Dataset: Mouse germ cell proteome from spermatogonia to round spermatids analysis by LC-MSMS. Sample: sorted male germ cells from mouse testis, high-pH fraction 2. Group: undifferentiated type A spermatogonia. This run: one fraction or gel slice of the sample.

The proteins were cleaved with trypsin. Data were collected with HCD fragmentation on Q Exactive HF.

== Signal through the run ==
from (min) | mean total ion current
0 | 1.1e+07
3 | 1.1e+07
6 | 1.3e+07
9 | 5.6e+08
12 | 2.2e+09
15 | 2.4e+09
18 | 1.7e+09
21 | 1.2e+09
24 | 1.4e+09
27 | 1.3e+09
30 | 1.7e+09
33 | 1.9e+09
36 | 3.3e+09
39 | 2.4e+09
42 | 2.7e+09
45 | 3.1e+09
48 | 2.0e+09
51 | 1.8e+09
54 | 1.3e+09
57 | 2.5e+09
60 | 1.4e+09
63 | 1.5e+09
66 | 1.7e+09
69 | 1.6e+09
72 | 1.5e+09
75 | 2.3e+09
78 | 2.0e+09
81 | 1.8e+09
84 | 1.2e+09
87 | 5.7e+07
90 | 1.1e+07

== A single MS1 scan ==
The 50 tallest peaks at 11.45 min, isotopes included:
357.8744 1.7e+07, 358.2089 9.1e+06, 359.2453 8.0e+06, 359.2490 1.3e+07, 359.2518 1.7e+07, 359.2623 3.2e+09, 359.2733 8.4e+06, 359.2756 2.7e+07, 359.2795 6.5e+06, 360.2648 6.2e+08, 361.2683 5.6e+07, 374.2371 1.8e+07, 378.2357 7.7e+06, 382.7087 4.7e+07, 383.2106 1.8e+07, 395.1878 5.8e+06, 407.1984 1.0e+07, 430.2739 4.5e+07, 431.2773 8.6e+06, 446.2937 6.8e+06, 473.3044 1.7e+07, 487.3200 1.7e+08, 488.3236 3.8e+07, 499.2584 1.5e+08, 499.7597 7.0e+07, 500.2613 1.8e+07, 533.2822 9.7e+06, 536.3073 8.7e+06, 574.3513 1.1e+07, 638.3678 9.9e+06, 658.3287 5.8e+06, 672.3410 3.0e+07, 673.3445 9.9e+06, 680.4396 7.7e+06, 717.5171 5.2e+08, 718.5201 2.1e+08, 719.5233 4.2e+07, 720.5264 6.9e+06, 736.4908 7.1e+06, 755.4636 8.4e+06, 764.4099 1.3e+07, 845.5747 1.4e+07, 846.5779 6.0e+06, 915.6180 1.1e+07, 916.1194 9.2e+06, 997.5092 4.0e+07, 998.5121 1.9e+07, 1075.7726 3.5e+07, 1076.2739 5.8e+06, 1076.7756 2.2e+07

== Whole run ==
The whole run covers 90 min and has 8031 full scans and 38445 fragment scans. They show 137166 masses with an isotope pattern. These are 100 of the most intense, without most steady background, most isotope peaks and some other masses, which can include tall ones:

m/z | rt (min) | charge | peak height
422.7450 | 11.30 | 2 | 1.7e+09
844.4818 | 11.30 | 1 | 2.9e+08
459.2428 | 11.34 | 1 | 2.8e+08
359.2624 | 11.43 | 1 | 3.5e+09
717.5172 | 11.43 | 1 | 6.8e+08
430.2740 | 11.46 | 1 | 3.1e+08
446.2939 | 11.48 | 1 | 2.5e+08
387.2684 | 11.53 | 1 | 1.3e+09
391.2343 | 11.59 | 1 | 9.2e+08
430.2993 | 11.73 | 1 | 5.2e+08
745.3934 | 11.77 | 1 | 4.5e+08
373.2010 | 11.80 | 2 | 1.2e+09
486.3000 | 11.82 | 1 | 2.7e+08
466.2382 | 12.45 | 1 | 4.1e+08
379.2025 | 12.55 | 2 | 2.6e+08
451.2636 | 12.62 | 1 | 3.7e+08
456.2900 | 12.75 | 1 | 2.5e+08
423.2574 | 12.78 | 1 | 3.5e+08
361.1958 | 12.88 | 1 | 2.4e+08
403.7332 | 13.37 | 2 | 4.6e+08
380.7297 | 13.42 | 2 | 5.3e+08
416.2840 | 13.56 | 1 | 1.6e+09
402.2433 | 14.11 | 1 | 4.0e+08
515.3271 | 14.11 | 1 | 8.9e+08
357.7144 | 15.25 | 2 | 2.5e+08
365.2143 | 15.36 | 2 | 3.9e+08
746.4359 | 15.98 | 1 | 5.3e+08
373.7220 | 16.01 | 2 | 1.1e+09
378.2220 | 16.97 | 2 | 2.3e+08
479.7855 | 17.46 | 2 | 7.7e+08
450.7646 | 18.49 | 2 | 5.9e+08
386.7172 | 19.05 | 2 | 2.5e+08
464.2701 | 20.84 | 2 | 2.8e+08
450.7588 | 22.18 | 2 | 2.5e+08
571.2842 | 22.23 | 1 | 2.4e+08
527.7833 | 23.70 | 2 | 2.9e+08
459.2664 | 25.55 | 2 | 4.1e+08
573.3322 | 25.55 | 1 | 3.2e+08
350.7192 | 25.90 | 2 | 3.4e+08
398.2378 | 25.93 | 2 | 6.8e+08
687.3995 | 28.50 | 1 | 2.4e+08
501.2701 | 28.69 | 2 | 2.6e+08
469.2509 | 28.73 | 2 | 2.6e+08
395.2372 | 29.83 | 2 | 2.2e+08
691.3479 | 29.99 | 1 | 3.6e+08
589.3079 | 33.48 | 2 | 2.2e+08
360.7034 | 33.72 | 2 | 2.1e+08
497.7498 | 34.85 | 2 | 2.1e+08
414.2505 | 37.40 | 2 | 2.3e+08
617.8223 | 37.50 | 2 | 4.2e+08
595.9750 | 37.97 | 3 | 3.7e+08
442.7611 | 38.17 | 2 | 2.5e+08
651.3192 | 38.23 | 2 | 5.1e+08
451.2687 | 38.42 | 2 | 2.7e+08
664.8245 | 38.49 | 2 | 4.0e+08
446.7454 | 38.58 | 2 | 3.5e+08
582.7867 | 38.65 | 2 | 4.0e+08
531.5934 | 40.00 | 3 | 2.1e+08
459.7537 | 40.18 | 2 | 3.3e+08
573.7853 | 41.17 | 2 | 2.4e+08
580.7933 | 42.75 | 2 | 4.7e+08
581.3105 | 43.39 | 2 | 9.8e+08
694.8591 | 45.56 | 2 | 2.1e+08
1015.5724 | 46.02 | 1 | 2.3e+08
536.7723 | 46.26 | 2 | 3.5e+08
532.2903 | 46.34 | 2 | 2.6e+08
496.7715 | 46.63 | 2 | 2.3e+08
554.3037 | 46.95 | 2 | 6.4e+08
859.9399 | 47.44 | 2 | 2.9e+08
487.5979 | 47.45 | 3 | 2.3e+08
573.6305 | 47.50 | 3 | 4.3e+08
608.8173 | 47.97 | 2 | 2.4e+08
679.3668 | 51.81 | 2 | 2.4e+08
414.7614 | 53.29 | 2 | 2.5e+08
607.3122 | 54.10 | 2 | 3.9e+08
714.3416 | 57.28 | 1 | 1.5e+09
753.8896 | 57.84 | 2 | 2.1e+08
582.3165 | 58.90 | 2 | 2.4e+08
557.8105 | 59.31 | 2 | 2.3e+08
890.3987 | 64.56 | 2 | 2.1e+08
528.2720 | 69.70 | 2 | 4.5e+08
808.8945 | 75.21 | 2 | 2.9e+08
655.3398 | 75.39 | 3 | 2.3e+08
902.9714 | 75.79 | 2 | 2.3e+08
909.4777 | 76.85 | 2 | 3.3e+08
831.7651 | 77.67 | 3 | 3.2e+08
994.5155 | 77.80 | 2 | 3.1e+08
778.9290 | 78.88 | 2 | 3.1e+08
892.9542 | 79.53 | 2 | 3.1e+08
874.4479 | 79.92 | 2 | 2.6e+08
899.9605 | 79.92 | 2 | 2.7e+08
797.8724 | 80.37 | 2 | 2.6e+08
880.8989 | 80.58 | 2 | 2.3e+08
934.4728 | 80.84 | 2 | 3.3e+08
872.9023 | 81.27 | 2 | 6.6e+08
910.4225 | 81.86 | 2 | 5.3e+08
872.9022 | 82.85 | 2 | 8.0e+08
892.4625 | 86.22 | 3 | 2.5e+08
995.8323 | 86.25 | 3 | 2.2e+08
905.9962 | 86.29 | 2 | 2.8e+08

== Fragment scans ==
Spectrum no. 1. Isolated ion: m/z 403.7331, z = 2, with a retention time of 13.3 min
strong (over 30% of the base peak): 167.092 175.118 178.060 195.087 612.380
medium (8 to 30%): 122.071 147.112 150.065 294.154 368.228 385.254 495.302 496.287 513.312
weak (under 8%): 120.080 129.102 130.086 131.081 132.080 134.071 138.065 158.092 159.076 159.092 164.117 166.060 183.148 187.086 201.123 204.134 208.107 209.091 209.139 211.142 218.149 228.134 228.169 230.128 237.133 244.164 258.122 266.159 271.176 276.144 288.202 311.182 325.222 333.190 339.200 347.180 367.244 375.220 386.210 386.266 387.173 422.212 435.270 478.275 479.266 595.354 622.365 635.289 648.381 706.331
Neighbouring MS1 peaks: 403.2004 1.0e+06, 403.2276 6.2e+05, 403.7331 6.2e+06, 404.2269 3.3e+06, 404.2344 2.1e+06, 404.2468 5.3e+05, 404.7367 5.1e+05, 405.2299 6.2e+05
Peak labels:
175.118 → y1
288.202 → y2
385.254 → y3
513.312 → y4
612.380 → y5
375.220 → y6^2+
195.087 → b2
294.154 → b3
422.212 → b4
158.092 → y1-NH3
271.176 → y2-NH3
367.244 → y3-H2O
368.228 → y3-NH3
495.302 → y4-H2O
496.287 → y4-NH3
595.354 → y5-NH3
276.144 → b3-H2O
167.092 → a2
266.159 → a3
183.148 → int PI-CO
209.139 → int HV-CO
211.142 → int PI
228.134 → int VQ
237.133 → int HV
339.200 → int QPI
Peptide call: GHVQPIR 0.99
Protein: Small ribosomal subunit protein eS26 (Rps26, P62855)

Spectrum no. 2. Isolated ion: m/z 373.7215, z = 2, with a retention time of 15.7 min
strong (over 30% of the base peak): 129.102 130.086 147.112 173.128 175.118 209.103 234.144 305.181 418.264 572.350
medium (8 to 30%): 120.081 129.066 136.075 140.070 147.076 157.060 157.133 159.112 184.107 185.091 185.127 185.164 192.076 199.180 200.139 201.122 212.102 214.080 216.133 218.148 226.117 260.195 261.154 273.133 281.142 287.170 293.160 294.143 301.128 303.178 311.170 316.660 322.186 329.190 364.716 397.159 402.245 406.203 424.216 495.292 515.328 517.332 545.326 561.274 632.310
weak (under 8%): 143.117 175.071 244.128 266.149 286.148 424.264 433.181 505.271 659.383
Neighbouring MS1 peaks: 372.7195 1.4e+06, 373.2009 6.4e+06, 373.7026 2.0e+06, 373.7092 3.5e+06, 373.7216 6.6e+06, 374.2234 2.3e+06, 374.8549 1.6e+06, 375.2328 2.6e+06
Peak labels:
147.112 → y1
234.144 → y2
305.181 → y3
418.264 → y4
517.332 → y5
129.102 → y1-H2O
130.086 → y1-NH3
216.133 → y2-H2O
287.170 → y3-H2O
201.122 → y4-NH3^2+
212.102 → b2-H2O
311.170 → b3-H2O
495.292 → b5-H2O
364.716 → prec-H2O^2+
Peptide call: QTVLASK 0.99
Protein: Eukaryotic translation initiation factor 3 subunit C (Eif3c, Q8R1B4)

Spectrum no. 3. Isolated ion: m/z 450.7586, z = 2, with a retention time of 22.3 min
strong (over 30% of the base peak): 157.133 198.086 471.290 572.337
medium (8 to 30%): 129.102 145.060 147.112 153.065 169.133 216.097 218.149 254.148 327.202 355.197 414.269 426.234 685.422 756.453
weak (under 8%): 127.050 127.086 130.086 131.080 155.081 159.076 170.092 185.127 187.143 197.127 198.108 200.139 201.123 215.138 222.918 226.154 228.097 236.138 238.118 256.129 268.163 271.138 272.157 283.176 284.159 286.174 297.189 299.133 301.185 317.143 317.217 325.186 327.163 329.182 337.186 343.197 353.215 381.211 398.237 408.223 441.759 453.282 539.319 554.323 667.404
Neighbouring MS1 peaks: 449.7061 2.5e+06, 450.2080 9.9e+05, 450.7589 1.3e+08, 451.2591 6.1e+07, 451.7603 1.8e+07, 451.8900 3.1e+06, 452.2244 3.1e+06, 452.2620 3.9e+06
Peak labels:
147.112 → y1
218.149 → y2
317.217 → y3
414.269 → y4
471.290 → y5
572.337 → y6
685.422 → y7
756.453 → y8
145.060 → b2
216.097 → b3
329.182 → b4
129.102 → y1-H2O
130.086 → y1-NH3
200.139 → y2-H2O
201.123 → y2-NH3
554.323 → y6-H2O
127.050 → b2-H2O
198.086 → b3-H2O
301.185 → a4
127.086 → int GP-CO
131.080 → int SA-CO
155.081 → int GP
157.133 → int AI-CO
159.076 → int SA
169.133 → int PV-CO
185.127 → int AI
187.143 → int IT-CO
197.127 → int PV
215.138 → int IT
238.118 → int TGP-H2O
254.148 → int GPV
256.129 → int TGP
268.163 → int PVA
272.157 → int SAI
286.174 → int AIT
325.186 → int GPVA
343.197 → int AITG
355.197 → int TGPV
Peptide call: GSAITGPVAK 0.99
Protein: Large ribosomal subunit protein uL14 (Rpl23, P62830)

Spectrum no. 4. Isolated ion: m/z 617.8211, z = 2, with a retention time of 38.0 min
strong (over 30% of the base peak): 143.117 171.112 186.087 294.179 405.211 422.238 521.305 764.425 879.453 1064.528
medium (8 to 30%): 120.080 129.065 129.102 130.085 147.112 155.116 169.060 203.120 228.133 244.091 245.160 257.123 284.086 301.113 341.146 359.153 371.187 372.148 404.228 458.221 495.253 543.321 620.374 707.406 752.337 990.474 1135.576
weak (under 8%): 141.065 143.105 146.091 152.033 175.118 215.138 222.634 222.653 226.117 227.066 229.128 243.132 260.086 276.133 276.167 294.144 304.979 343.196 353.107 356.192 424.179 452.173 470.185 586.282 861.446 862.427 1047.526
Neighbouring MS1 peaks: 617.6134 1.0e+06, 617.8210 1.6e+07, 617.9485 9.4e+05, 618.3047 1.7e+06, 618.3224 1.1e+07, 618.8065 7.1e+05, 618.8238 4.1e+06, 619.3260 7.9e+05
Peak labels:
147.112 → y1
294.179 → y2
422.238 → y3
521.305 → y4
620.374 → y5
707.406 → y6
764.425 → y7
879.453 → y8
1064.528 → y10
1135.576 → y11
171.112 → b2
228.133 → b3
356.192 → b4
129.102 → y1-H2O
130.085 → y1-NH3
276.167 → y2-H2O
404.228 → y3-H2O
405.211 → y3-NH3
861.446 → y8-H2O
862.427 → y8-NH3
990.474 → y9-NH3
495.253 → y9-H2O^2+
143.117 → a2
129.065 → int AG
186.087 → int GQ
244.091 → int QD
257.123 → int AGQ
260.086 → int DGS
276.133 → int QF
301.113 → int GQD
343.196 → int GSVV
359.153 → int DGSV
372.148 → int AGQD
120.080 → imm F
Peptide call: VAGQDGSVVQFK 0.99
Protein: Small ubiquitin-related modifier 3 (Sumo3, Q9Z172) (or a close relative)

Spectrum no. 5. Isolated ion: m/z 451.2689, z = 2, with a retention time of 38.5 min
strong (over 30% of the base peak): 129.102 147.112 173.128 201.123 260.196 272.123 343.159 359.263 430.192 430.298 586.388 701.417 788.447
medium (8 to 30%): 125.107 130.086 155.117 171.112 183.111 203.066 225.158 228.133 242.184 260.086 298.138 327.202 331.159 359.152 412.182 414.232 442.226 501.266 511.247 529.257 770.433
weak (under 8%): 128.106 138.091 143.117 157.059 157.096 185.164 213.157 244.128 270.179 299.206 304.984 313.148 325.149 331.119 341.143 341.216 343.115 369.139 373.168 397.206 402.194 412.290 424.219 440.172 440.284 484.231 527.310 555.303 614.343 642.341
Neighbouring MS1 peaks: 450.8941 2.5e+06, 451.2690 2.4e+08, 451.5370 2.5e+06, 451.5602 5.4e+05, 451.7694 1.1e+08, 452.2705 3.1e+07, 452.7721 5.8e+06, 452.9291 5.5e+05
Peak labels:
147.112 → y1
260.196 → y2
359.263 → y3
430.298 → y4
586.388 → y6
701.417 → y7
788.447 → y8
201.123 → b2
373.168 → b4
642.341 → b7
129.102 → y1-H2O
130.086 → y1-NH3
242.184 → y2-H2O
412.290 → y4-H2O
770.433 → y8-H2O
183.111 → b2-H2O
298.138 → b3-H2O
173.128 → a2
614.343 → a7
143.117 → int VA-CO
157.096 → int GV
171.112 → int VA
185.164 → int VL-CO
203.066 → int SD
213.157 → int VL
228.133 → int GVA
260.086 → int SDG
270.179 → int VAV
272.123 → int DGV
327.202 → int GVAV
343.159 → int DGVA
359.152 → int SDGV
Peptide call: LSDGVAVLK 0.99
Protein: 60 kDa heat shock protein, mitochondrial (Hspd1, P63038)

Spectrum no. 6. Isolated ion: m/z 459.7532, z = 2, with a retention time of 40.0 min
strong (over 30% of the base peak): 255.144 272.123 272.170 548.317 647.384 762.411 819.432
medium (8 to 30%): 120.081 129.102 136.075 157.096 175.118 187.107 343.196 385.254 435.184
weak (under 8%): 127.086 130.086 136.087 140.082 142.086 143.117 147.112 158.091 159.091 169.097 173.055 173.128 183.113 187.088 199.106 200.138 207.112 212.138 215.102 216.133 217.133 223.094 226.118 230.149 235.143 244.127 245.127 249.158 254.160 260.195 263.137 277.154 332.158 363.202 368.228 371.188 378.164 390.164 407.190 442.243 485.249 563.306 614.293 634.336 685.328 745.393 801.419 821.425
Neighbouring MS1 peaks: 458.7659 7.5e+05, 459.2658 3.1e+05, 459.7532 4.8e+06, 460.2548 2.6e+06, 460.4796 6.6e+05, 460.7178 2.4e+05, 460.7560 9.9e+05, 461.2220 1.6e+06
Peak labels:
175.118 → y1
272.170 → y2
385.254 → y3
548.317 → y4
647.384 → y5
762.411 → y6
819.432 → y7
157.096 → b2
272.123 → b3
371.188 → b4
158.091 → y1-NH3
254.160 → y2-H2O
255.144 → y2-NH3
368.228 → y3-NH3
801.419 → y7-H2O
129.102 → a2
244.127 → a3
343.196 → a4
173.055 → int GD
187.107 → int DV-CO
215.102 → int DV
235.143 → int VY-CO
249.158 → int YI-CO
263.137 → int VY
277.154 → int YI
378.164 → int DVY
435.184 → int GDVY
136.075 → imm Y
Peptide call: VGDVYIPR 0.99
Protein: Serine/arginine-rich splicing factor 2 (Srsf2, Q62093)

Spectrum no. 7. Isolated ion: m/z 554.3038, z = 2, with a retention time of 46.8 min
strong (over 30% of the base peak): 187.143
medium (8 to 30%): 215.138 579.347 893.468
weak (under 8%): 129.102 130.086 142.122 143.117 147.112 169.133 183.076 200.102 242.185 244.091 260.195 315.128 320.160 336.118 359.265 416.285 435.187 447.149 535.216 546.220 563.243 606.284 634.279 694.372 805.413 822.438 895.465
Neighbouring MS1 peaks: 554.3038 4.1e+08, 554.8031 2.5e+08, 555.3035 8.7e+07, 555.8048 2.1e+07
Peak labels:
147.112 → y1
260.195 → y2
359.265 → y3
416.285 → y4
579.347 → y5
694.372 → y6
822.438 → y7
893.468 → y8
215.138 → b2
129.102 → y1-H2O
130.086 → y1-NH3
242.185 → y2-H2O
805.413 → y7-NH3
187.143 → a2
200.102 → int AQ
244.091 → int QD
315.128 → int AQD
320.160 → int YGV
336.118 → int DYG
435.187 → int DYGV
Peptide call: TIAQDYGVLK 0.99
Protein: Peroxiredoxin-1 (Prdx1, P35700)

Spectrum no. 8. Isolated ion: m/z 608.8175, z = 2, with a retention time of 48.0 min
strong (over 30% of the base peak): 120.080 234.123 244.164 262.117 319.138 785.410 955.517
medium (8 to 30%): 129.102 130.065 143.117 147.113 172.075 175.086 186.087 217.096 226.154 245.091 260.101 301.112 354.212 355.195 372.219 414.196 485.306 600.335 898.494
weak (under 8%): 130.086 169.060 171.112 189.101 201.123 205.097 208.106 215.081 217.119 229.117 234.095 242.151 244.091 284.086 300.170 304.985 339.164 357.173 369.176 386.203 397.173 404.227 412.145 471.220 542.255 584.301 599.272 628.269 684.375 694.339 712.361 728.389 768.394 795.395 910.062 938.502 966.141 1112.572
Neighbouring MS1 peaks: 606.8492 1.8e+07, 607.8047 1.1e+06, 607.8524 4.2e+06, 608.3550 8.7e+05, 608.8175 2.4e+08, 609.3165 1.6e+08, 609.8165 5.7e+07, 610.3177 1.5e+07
Peak labels:
147.113 → y1
244.164 → y2
372.219 → y3
485.306 → y4
600.335 → y5
728.389 → y6
785.410 → y7
898.494 → y8
955.517 → y9
262.117 → b2
319.138 → b3
129.102 → y1-H2O
130.086 → y1-NH3
226.154 → y2-H2O
354.212 → y3-H2O
355.195 → y3-NH3
245.091 → b2-NH3
234.123 → a2
143.117 → int GI-CO
171.112 → int GI
186.087 → int GQ
201.123 → int DI-CO
205.097 → int FG
229.117 → int DI
242.151 → int IQ
244.091 → int QD
301.112 → int GQD
357.173 → int QDI
414.196 → int IGQD
120.080 → imm F
Peptide call: NFGIGQDIQPK 0.99
Protein: Large ribosomal subunit protein eL8 (Rpl7a, P12970)

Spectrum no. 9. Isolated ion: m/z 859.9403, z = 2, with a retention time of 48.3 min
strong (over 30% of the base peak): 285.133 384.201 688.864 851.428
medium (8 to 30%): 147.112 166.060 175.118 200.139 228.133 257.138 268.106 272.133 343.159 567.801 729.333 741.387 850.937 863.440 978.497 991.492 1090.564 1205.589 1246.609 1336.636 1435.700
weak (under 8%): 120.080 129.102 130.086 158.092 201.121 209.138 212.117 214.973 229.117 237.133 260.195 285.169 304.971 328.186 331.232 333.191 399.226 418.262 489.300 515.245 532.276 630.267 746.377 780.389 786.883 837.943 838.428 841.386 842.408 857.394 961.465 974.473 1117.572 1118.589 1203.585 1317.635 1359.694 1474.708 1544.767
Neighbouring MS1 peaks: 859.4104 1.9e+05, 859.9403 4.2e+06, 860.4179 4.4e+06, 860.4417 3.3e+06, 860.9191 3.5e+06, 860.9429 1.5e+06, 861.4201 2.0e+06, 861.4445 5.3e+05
Peak labels:
175.118 → y1
780.389 → y6
978.497 → y8
567.801 → y9^2+
688.864 → y11^2+
746.377 → y12^2+
228.133 → b2
343.159 → b3
741.387 → b6
838.428 → b7
1203.585 → b10
1317.635 → b11
1544.767 → b13
158.092 → y1-NH3
272.133 → y2-NH3
863.440 → y7-H2O
961.465 → y8-NH3
1117.572 → y9-NH3
1246.609 → y10-NH3
1359.694 → y11-NH3
1474.708 → y12-NH3
200.139 → a2
850.937 → prec-H2O^2+
851.428 → prec-NH3^2+
Peptide call: NLDIERPTYTNLNR 0.99
Protein: Tubulin alpha-1A chain (Tuba1a, P68369) (or a close relative)
Likely co-fragmented peptide: FHVMDVQGSTEASAIK, 2+, precursor 860.42. Ions: y1 147.112, y2 260.195, b2 285.133, y3 331.232, b3 384.201, y4 418.262, y5 489.300, b4 515.245, b5 630.267, b6 729.333, b7 857.394, y11 1090.564, y12 1205.589, y13 1336.636, y14 1435.700

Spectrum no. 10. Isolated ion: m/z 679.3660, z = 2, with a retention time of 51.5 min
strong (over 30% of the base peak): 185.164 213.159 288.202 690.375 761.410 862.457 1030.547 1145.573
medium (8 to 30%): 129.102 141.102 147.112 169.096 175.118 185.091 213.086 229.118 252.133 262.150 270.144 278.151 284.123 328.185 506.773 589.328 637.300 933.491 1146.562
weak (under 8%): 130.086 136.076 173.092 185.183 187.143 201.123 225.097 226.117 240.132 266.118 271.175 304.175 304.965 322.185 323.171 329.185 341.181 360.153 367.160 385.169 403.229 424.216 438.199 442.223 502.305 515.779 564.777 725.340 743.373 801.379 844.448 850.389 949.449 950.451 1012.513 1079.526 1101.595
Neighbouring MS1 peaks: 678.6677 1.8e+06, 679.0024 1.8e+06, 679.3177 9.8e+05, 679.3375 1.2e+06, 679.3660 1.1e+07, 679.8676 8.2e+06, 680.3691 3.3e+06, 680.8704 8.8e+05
Peak labels:
175.118 → y1
288.202 → y2
403.229 → y3
589.328 → y5
690.375 → y6
761.410 → y7
862.457 → y8
933.491 → y9
1030.547 → y10
515.779 → y10^2+
1145.573 → y11
213.159 → b2
328.185 → b3
271.175 → y2-NH3
844.448 → y8-H2O
506.773 → y10-H2O^2+
564.777 → y11-NH3^2+
185.164 → a2
141.102 → int PA-CO
169.096 → int PA
173.092 → int AT
185.091 → int DP-CO
201.123 → int ID-CO
213.086 → int DP
229.118 → int ID
252.133 → int PAT-H2O
270.144 → int PAT
284.123 → int DPA
341.181 → int PATA
385.169 → int DPAT
Peptide call: VIDPATATSVDLR 0.99
Protein: T-complex protein 1 subunit delta (Cct4, P80315)

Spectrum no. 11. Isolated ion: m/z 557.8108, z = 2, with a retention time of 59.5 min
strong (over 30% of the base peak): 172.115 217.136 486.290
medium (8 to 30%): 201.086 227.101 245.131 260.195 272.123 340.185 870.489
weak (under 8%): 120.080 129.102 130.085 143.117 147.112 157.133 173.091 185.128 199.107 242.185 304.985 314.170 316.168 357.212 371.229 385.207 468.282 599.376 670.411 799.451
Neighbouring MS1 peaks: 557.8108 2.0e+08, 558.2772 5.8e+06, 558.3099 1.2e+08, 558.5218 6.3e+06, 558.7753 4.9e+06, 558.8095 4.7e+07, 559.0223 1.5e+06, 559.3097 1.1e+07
Peak labels:
147.112 → y1
260.195 → y2
486.290 → y4
599.376 → y5
670.411 → y6
799.451 → y7
870.489 → y8
245.131 → b2
316.168 → b3
129.102 → y1-H2O
130.085 → y1-NH3
242.185 → y2-H2O
371.229 → y3-H2O
468.282 → y4-H2O
217.136 → a2
157.133 → int IA-CO
173.091 → int AE-CO
185.128 → int IA
199.107 → int PE-CO
201.086 → int AE
227.101 → int PE
272.123 → int AEA
314.170 → int IAE
340.185 → int IPE
385.207 → int IAEA
Peptide call: MIAEAIPELK 0.99
Protein: Malate dehydrogenase, mitochondrial (Mdh2, P08249)

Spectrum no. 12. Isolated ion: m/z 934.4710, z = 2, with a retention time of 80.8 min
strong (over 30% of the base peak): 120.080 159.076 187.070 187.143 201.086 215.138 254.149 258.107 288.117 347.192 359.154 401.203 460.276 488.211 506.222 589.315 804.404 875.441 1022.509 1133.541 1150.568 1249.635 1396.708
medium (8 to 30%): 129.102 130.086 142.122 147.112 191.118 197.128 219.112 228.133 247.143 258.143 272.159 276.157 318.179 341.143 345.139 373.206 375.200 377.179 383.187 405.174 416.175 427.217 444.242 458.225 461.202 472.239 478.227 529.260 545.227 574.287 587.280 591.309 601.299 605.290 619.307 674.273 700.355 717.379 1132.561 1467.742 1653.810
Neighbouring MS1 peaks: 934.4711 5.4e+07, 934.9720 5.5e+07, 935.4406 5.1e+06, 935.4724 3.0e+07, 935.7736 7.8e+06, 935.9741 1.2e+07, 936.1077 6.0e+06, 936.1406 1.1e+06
Peak labels:
147.112 → y1
276.157 → y2
347.192 → y3
460.276 → y4
589.315 → y5
717.379 → y6
804.404 → y7
875.441 → y8
1022.509 → y9
1150.568 → y10
1249.635 → y11
1396.708 → y12
1467.742 → y13
1653.810 → y15
215.138 → b2
272.159 → b3
401.203 → b4
472.239 → b5
619.307 → b6
129.102 → y1-H2O
130.086 → y1-NH3
258.143 → y2-H2O
1132.561 → y10-H2O
197.128 → b2-H2O
254.149 → b3-H2O
383.187 → b4-H2O
601.299 → b6-H2O
700.355 → b7-H2O
187.143 → a2
373.206 → a4
444.242 → a5
591.309 → a6
159.076 → int TG
187.070 → int GE
191.118 → int AF-CO
201.086 → int EA
219.112 → int AF
228.133 → int VQ
247.143 → int FV
258.107 → int QE
288.117 → int TGE
318.179 → int AFV
345.139 → int SQE
359.154 → int TGEA
375.200 → int FVQ
405.174 → int GEAF
416.175 → int ASQE
458.225 → int SQEL
120.080 → imm F
Peptide call: ITGEAFVQFASQELAEK 0.99
Protein: Heterogeneous nuclear ribonucleoprotein F (Hnrnpf, Q9Z2X1)

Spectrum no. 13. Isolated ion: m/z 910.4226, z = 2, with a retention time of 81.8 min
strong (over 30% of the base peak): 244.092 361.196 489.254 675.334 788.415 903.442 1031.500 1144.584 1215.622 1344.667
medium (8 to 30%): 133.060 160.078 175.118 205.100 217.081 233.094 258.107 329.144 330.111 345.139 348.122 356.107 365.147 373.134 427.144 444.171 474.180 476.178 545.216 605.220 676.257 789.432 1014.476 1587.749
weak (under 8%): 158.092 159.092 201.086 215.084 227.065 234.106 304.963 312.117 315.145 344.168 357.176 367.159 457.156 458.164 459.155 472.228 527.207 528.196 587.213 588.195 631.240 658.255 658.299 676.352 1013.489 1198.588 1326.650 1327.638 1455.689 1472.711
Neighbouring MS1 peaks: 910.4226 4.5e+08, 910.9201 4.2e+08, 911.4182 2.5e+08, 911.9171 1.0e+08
Peak labels:
175.118 → y1
361.196 → y2
489.254 → y3
675.334 → y4
788.415 → y5
903.442 → y6
1031.500 → y7
1144.584 → y8
1215.622 → y9
1344.667 → y10
1472.711 → y11
1587.749 → y12
233.094 → b2
348.122 → b3
476.178 → b4
605.220 → b5
676.257 → b6
158.092 → y1-NH3
344.168 → y2-NH3
472.228 → y3-NH3
1013.489 → y7-H2O
1014.476 → y7-NH3
1198.588 → y9-NH3
1326.650 → y10-H2O
1327.638 → y10-NH3
1455.689 → y11-NH3
215.084 → b2-H2O
330.111 → b3-H2O
458.164 → b4-H2O
459.155 → b4-NH3
587.213 → b5-H2O
588.195 → b5-NH3
205.100 → a2
201.086 → int EA
217.081 → int TD
244.092 → int DQ
258.107 → int QE
315.145 → int WQ
329.144 → int QEA
345.139 → int TDQ
357.176 → int IQD
373.134 → int DQE
444.171 → int DQEA
474.180 → int TDQE
159.092 → imm W
Peptide call: MTDQEAIQDLWQWR 0.99
Protein: Nucleophosmin (Npm1, Q61937)

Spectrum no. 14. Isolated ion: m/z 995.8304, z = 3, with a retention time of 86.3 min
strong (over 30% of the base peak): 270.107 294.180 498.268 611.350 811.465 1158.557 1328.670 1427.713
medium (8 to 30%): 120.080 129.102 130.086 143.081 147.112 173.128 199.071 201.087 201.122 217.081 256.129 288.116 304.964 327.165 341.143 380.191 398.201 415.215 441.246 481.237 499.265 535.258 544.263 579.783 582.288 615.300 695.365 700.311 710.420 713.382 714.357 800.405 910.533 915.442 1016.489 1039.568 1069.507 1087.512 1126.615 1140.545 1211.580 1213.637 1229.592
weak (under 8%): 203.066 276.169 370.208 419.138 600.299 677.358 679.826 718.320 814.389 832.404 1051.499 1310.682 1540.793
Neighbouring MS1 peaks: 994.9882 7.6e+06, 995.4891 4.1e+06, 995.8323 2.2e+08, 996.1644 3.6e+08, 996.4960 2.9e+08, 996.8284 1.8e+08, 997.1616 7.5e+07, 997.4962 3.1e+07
Peak labels:
147.112 → y1
294.180 → y2
441.246 → y3
498.268 → y4
611.350 → y5
710.420 → y6
811.465 → y7
910.533 → y8
1039.568 → y9
1126.615 → y10
1213.637 → y11
1328.670 → y12
1427.713 → y13
1540.793 → y14
256.129 → b3
327.165 → b4
398.201 → b5
600.299 → b7
713.382 → b8
800.405 → b9
915.442 → b10
1016.489 → b11
1087.512 → b12
1158.557 → b13
1229.592 → b14
129.102 → y1-H2O
130.086 → y1-NH3
276.169 → y2-H2O
380.191 → b5-H2O
481.237 → b6-H2O
582.288 → b7-H2O
695.365 → b8-H2O
1069.507 → b12-H2O
1140.545 → b13-H2O
1211.580 → b14-H2O
370.208 → a5
143.081 → int AA
173.128 → int LS-CO
199.071 → int DT-H2O
201.087 → int AE
201.122 → int LS
203.066 → int SD
217.081 → int DT
270.107 → int DTA-H2O
288.116 → int DTA
415.215 → int SLVD
419.138 → int DSSE
120.080 → imm F
Peptide call: TGPAATTLSDTAAAESLVDSSEVTVIGFFK 0.99
Protein: Protein disulfide-isomerase (P4hb, P09103)

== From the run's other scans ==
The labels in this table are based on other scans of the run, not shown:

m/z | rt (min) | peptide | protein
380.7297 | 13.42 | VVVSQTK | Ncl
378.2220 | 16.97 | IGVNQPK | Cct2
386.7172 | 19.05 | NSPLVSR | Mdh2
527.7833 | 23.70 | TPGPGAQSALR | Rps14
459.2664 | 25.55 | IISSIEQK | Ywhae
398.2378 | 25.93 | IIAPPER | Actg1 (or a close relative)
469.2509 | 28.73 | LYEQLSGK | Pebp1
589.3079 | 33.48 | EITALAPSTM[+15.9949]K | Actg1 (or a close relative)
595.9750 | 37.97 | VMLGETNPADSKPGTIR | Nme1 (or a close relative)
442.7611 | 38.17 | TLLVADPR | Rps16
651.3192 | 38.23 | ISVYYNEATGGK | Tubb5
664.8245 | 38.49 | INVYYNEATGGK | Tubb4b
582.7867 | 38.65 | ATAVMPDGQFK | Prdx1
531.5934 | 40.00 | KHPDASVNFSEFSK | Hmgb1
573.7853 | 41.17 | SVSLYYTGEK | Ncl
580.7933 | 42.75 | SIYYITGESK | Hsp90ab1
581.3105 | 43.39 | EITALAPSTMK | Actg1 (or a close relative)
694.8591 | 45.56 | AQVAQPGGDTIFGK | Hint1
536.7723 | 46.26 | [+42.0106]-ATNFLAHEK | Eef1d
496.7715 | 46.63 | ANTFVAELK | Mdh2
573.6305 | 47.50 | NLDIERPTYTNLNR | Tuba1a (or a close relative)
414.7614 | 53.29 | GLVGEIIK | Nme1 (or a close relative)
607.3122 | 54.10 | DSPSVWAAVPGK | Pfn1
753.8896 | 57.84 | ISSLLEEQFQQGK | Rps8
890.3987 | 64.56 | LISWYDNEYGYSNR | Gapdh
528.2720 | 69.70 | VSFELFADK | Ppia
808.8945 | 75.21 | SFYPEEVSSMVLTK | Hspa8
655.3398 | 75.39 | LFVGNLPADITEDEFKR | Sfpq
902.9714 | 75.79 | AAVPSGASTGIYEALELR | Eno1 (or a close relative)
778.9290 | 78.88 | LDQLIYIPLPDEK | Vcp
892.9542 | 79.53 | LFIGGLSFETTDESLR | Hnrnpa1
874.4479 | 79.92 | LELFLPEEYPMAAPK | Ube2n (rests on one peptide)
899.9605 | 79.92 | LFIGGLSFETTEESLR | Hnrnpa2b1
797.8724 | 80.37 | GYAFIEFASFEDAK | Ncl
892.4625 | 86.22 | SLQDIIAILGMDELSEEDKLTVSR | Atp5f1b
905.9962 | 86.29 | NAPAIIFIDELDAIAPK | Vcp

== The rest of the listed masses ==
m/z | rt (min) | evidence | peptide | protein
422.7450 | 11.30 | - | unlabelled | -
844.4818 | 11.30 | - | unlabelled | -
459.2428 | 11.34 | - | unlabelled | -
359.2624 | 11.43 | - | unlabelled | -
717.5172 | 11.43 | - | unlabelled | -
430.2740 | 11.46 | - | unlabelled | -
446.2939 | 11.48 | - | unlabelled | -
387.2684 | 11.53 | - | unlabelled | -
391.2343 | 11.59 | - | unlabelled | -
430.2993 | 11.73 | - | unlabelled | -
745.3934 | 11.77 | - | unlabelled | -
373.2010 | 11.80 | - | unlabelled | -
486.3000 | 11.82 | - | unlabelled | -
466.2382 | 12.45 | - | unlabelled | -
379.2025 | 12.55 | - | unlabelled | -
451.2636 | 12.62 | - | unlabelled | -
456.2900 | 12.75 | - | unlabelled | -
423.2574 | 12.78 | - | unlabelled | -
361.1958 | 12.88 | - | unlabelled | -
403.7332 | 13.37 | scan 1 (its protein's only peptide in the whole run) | GHVQPIR | Rps26 (rests on one peptide)
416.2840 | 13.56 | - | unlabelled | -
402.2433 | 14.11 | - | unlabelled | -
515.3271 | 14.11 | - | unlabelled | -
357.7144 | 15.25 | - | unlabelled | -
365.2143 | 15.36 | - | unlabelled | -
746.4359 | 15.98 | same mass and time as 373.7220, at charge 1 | QTVLASK | Eif3c
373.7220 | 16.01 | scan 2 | QTVLASK | Eif3c
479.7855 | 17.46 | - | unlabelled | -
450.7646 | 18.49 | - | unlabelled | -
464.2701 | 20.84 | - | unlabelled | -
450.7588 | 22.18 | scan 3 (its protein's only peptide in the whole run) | GSAITGPVAK | Rpl23 (rests on one peptide)
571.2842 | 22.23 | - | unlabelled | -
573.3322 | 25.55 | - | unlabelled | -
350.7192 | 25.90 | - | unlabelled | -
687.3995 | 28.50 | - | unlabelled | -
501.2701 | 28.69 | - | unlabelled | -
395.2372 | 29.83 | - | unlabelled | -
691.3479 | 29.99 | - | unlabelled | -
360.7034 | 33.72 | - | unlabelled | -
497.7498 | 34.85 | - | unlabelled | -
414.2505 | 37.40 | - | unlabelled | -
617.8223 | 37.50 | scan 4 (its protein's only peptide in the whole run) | VAGQDGSVVQFK | Sumo3 (or a close relative) (rests on one peptide)
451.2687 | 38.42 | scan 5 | LSDGVAVLK | Hspd1
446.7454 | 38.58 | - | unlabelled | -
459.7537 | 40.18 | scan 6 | VGDVYIPR | Srsf2
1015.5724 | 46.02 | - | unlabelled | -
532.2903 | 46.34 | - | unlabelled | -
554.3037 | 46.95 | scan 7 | TIAQDYGVLK | Prdx1
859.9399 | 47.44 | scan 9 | NLDIERPTYTNLNR | Tuba1a (or a close relative)
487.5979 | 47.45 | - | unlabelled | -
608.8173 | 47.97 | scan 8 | NFGIGQDIQPK | Rpl7a
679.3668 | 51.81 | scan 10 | VIDPATATSVDLR | Cct4
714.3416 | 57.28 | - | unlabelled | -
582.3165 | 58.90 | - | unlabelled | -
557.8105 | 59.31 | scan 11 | MIAEAIPELK | Mdh2
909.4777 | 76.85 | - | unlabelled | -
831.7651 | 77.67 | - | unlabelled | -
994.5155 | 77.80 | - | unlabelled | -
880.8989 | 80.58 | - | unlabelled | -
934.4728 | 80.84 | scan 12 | ITGEAFVQFASQELAEK | Hnrnpf
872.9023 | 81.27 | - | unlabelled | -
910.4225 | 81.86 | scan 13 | MTDQEAIQDLWQWR | Npm1
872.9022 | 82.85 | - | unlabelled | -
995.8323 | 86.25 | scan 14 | TGPAATTLSDTAAAESLVDSSEVTVIGFFK | P4hb

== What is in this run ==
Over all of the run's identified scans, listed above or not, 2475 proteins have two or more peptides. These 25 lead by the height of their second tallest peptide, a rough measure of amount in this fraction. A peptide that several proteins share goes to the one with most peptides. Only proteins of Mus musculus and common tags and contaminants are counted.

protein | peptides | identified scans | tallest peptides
Actin, cytoplasmic 2 (Actg1, P63260) (or a close relative) | 15 | 60 | 9.8e+08 6.8e+08 1.1e+07
Tubulin alpha-1A chain (Tuba1a, P68369) (or a close relative) | 19 | 33 | 5.4e+08 4.3e+08 1.5e+08
Peroxiredoxin-1 (Prdx1, P35700) | 6 | 17 | 6.4e+08 4.0e+08 1.9e+08
GTP-binding nuclear protein Ran (Ran, P62827) | 4 | 9 | 5.7e+08 3.4e+08 3.9e+06
Heat shock cognate 71 kDa protein (Hspa8, P63017) | 22 | 59 | 5.6e+08 2.9e+08 1.2e+08
Transitional endoplasmic reticulum ATPase (Vcp, Q01853) | 10 | 20 | 3.1e+08 2.8e+08 8.9e+07
Nucleolin (Ncl, P09405) | 13 | 28 | 5.3e+08 2.6e+08 2.4e+08
Nucleoside diphosphate kinase A (Nme1, P15532) | 6 | 20 | 3.7e+08 2.5e+08 5.3e+07
Malate dehydrogenase, mitochondrial (Mdh2, P08249) | 6 | 28 | 2.5e+08 2.3e+08 2.3e+08
High mobility group protein B1 (Hmgb1, P63158) | 6 | 29 | 2.5e+08 2.1e+08 4.4e+07
Large ribosomal subunit protein eL8 (Rpl7a, P12970) | 4 | 6 | 2.4e+08 2.0e+08 1.6e+06
Elongation factor 2 (Eef2, P58252) | 15 | 35 | 2.3e+08 1.9e+08 1.6e+08
Tubulin beta-5 chain (Tubb5, P99024) | 9 | 17 | 5.1e+08 1.8e+08 1.7e+08
T-complex protein 1 subunit beta (Cct2, P80314) | 11 | 27 | 2.3e+08 1.7e+08 1.0e+08
Heterogeneous nuclear ribonucleoprotein K (Hnrnpk, P61979) | 3 | 6 | 2.4e+08 1.7e+08 6.0e+05
Vimentin (Vim, P20152) | 13 | 25 | 1.8e+08 1.6e+08 7.2e+07
Alpha-enolase (Eno1, P17182) | 10 | 24 | 2.3e+08 1.6e+08 6.8e+07
Nucleophosmin (Npm1, Q61937) | 7 | 21 | 5.3e+08 1.6e+08 4.3e+07
T-complex protein 1 subunit gamma (Cct3, P80318) | 15 | 30 | 1.6e+08 1.5e+08 1.2e+08
ATP synthase F(1) complex catalytic subunit beta, mitochondrial (Atp5f1b, P56480) | 12 | 25 | 2.5e+08 1.5e+08 5.7e+07
Albumin (ALB, P02769, Bos taurus), a common contaminant | 6 | 11 | 2.3e+08 1.5e+08 7.2e+07
Endoplasmic reticulum chaperone BiP (Hspa5, P20029) | 10 | 16 | 1.5e+08 1.4e+08 4.5e+07
Phosphatidylethanolamine-binding protein 1 (Pebp1, P70296) | 6 | 9 | 2.6e+08 1.4e+08 5.5e+07
Heat shock protein HSP 90-beta (Hsp90ab1, P11499) | 21 | 40 | 4.7e+08 1.3e+08 8.8e+07
T-complex protein 1 subunit delta (Cct4, P80315) | 13 | 25 | 2.4e+08 1.3e+08 1.1e+08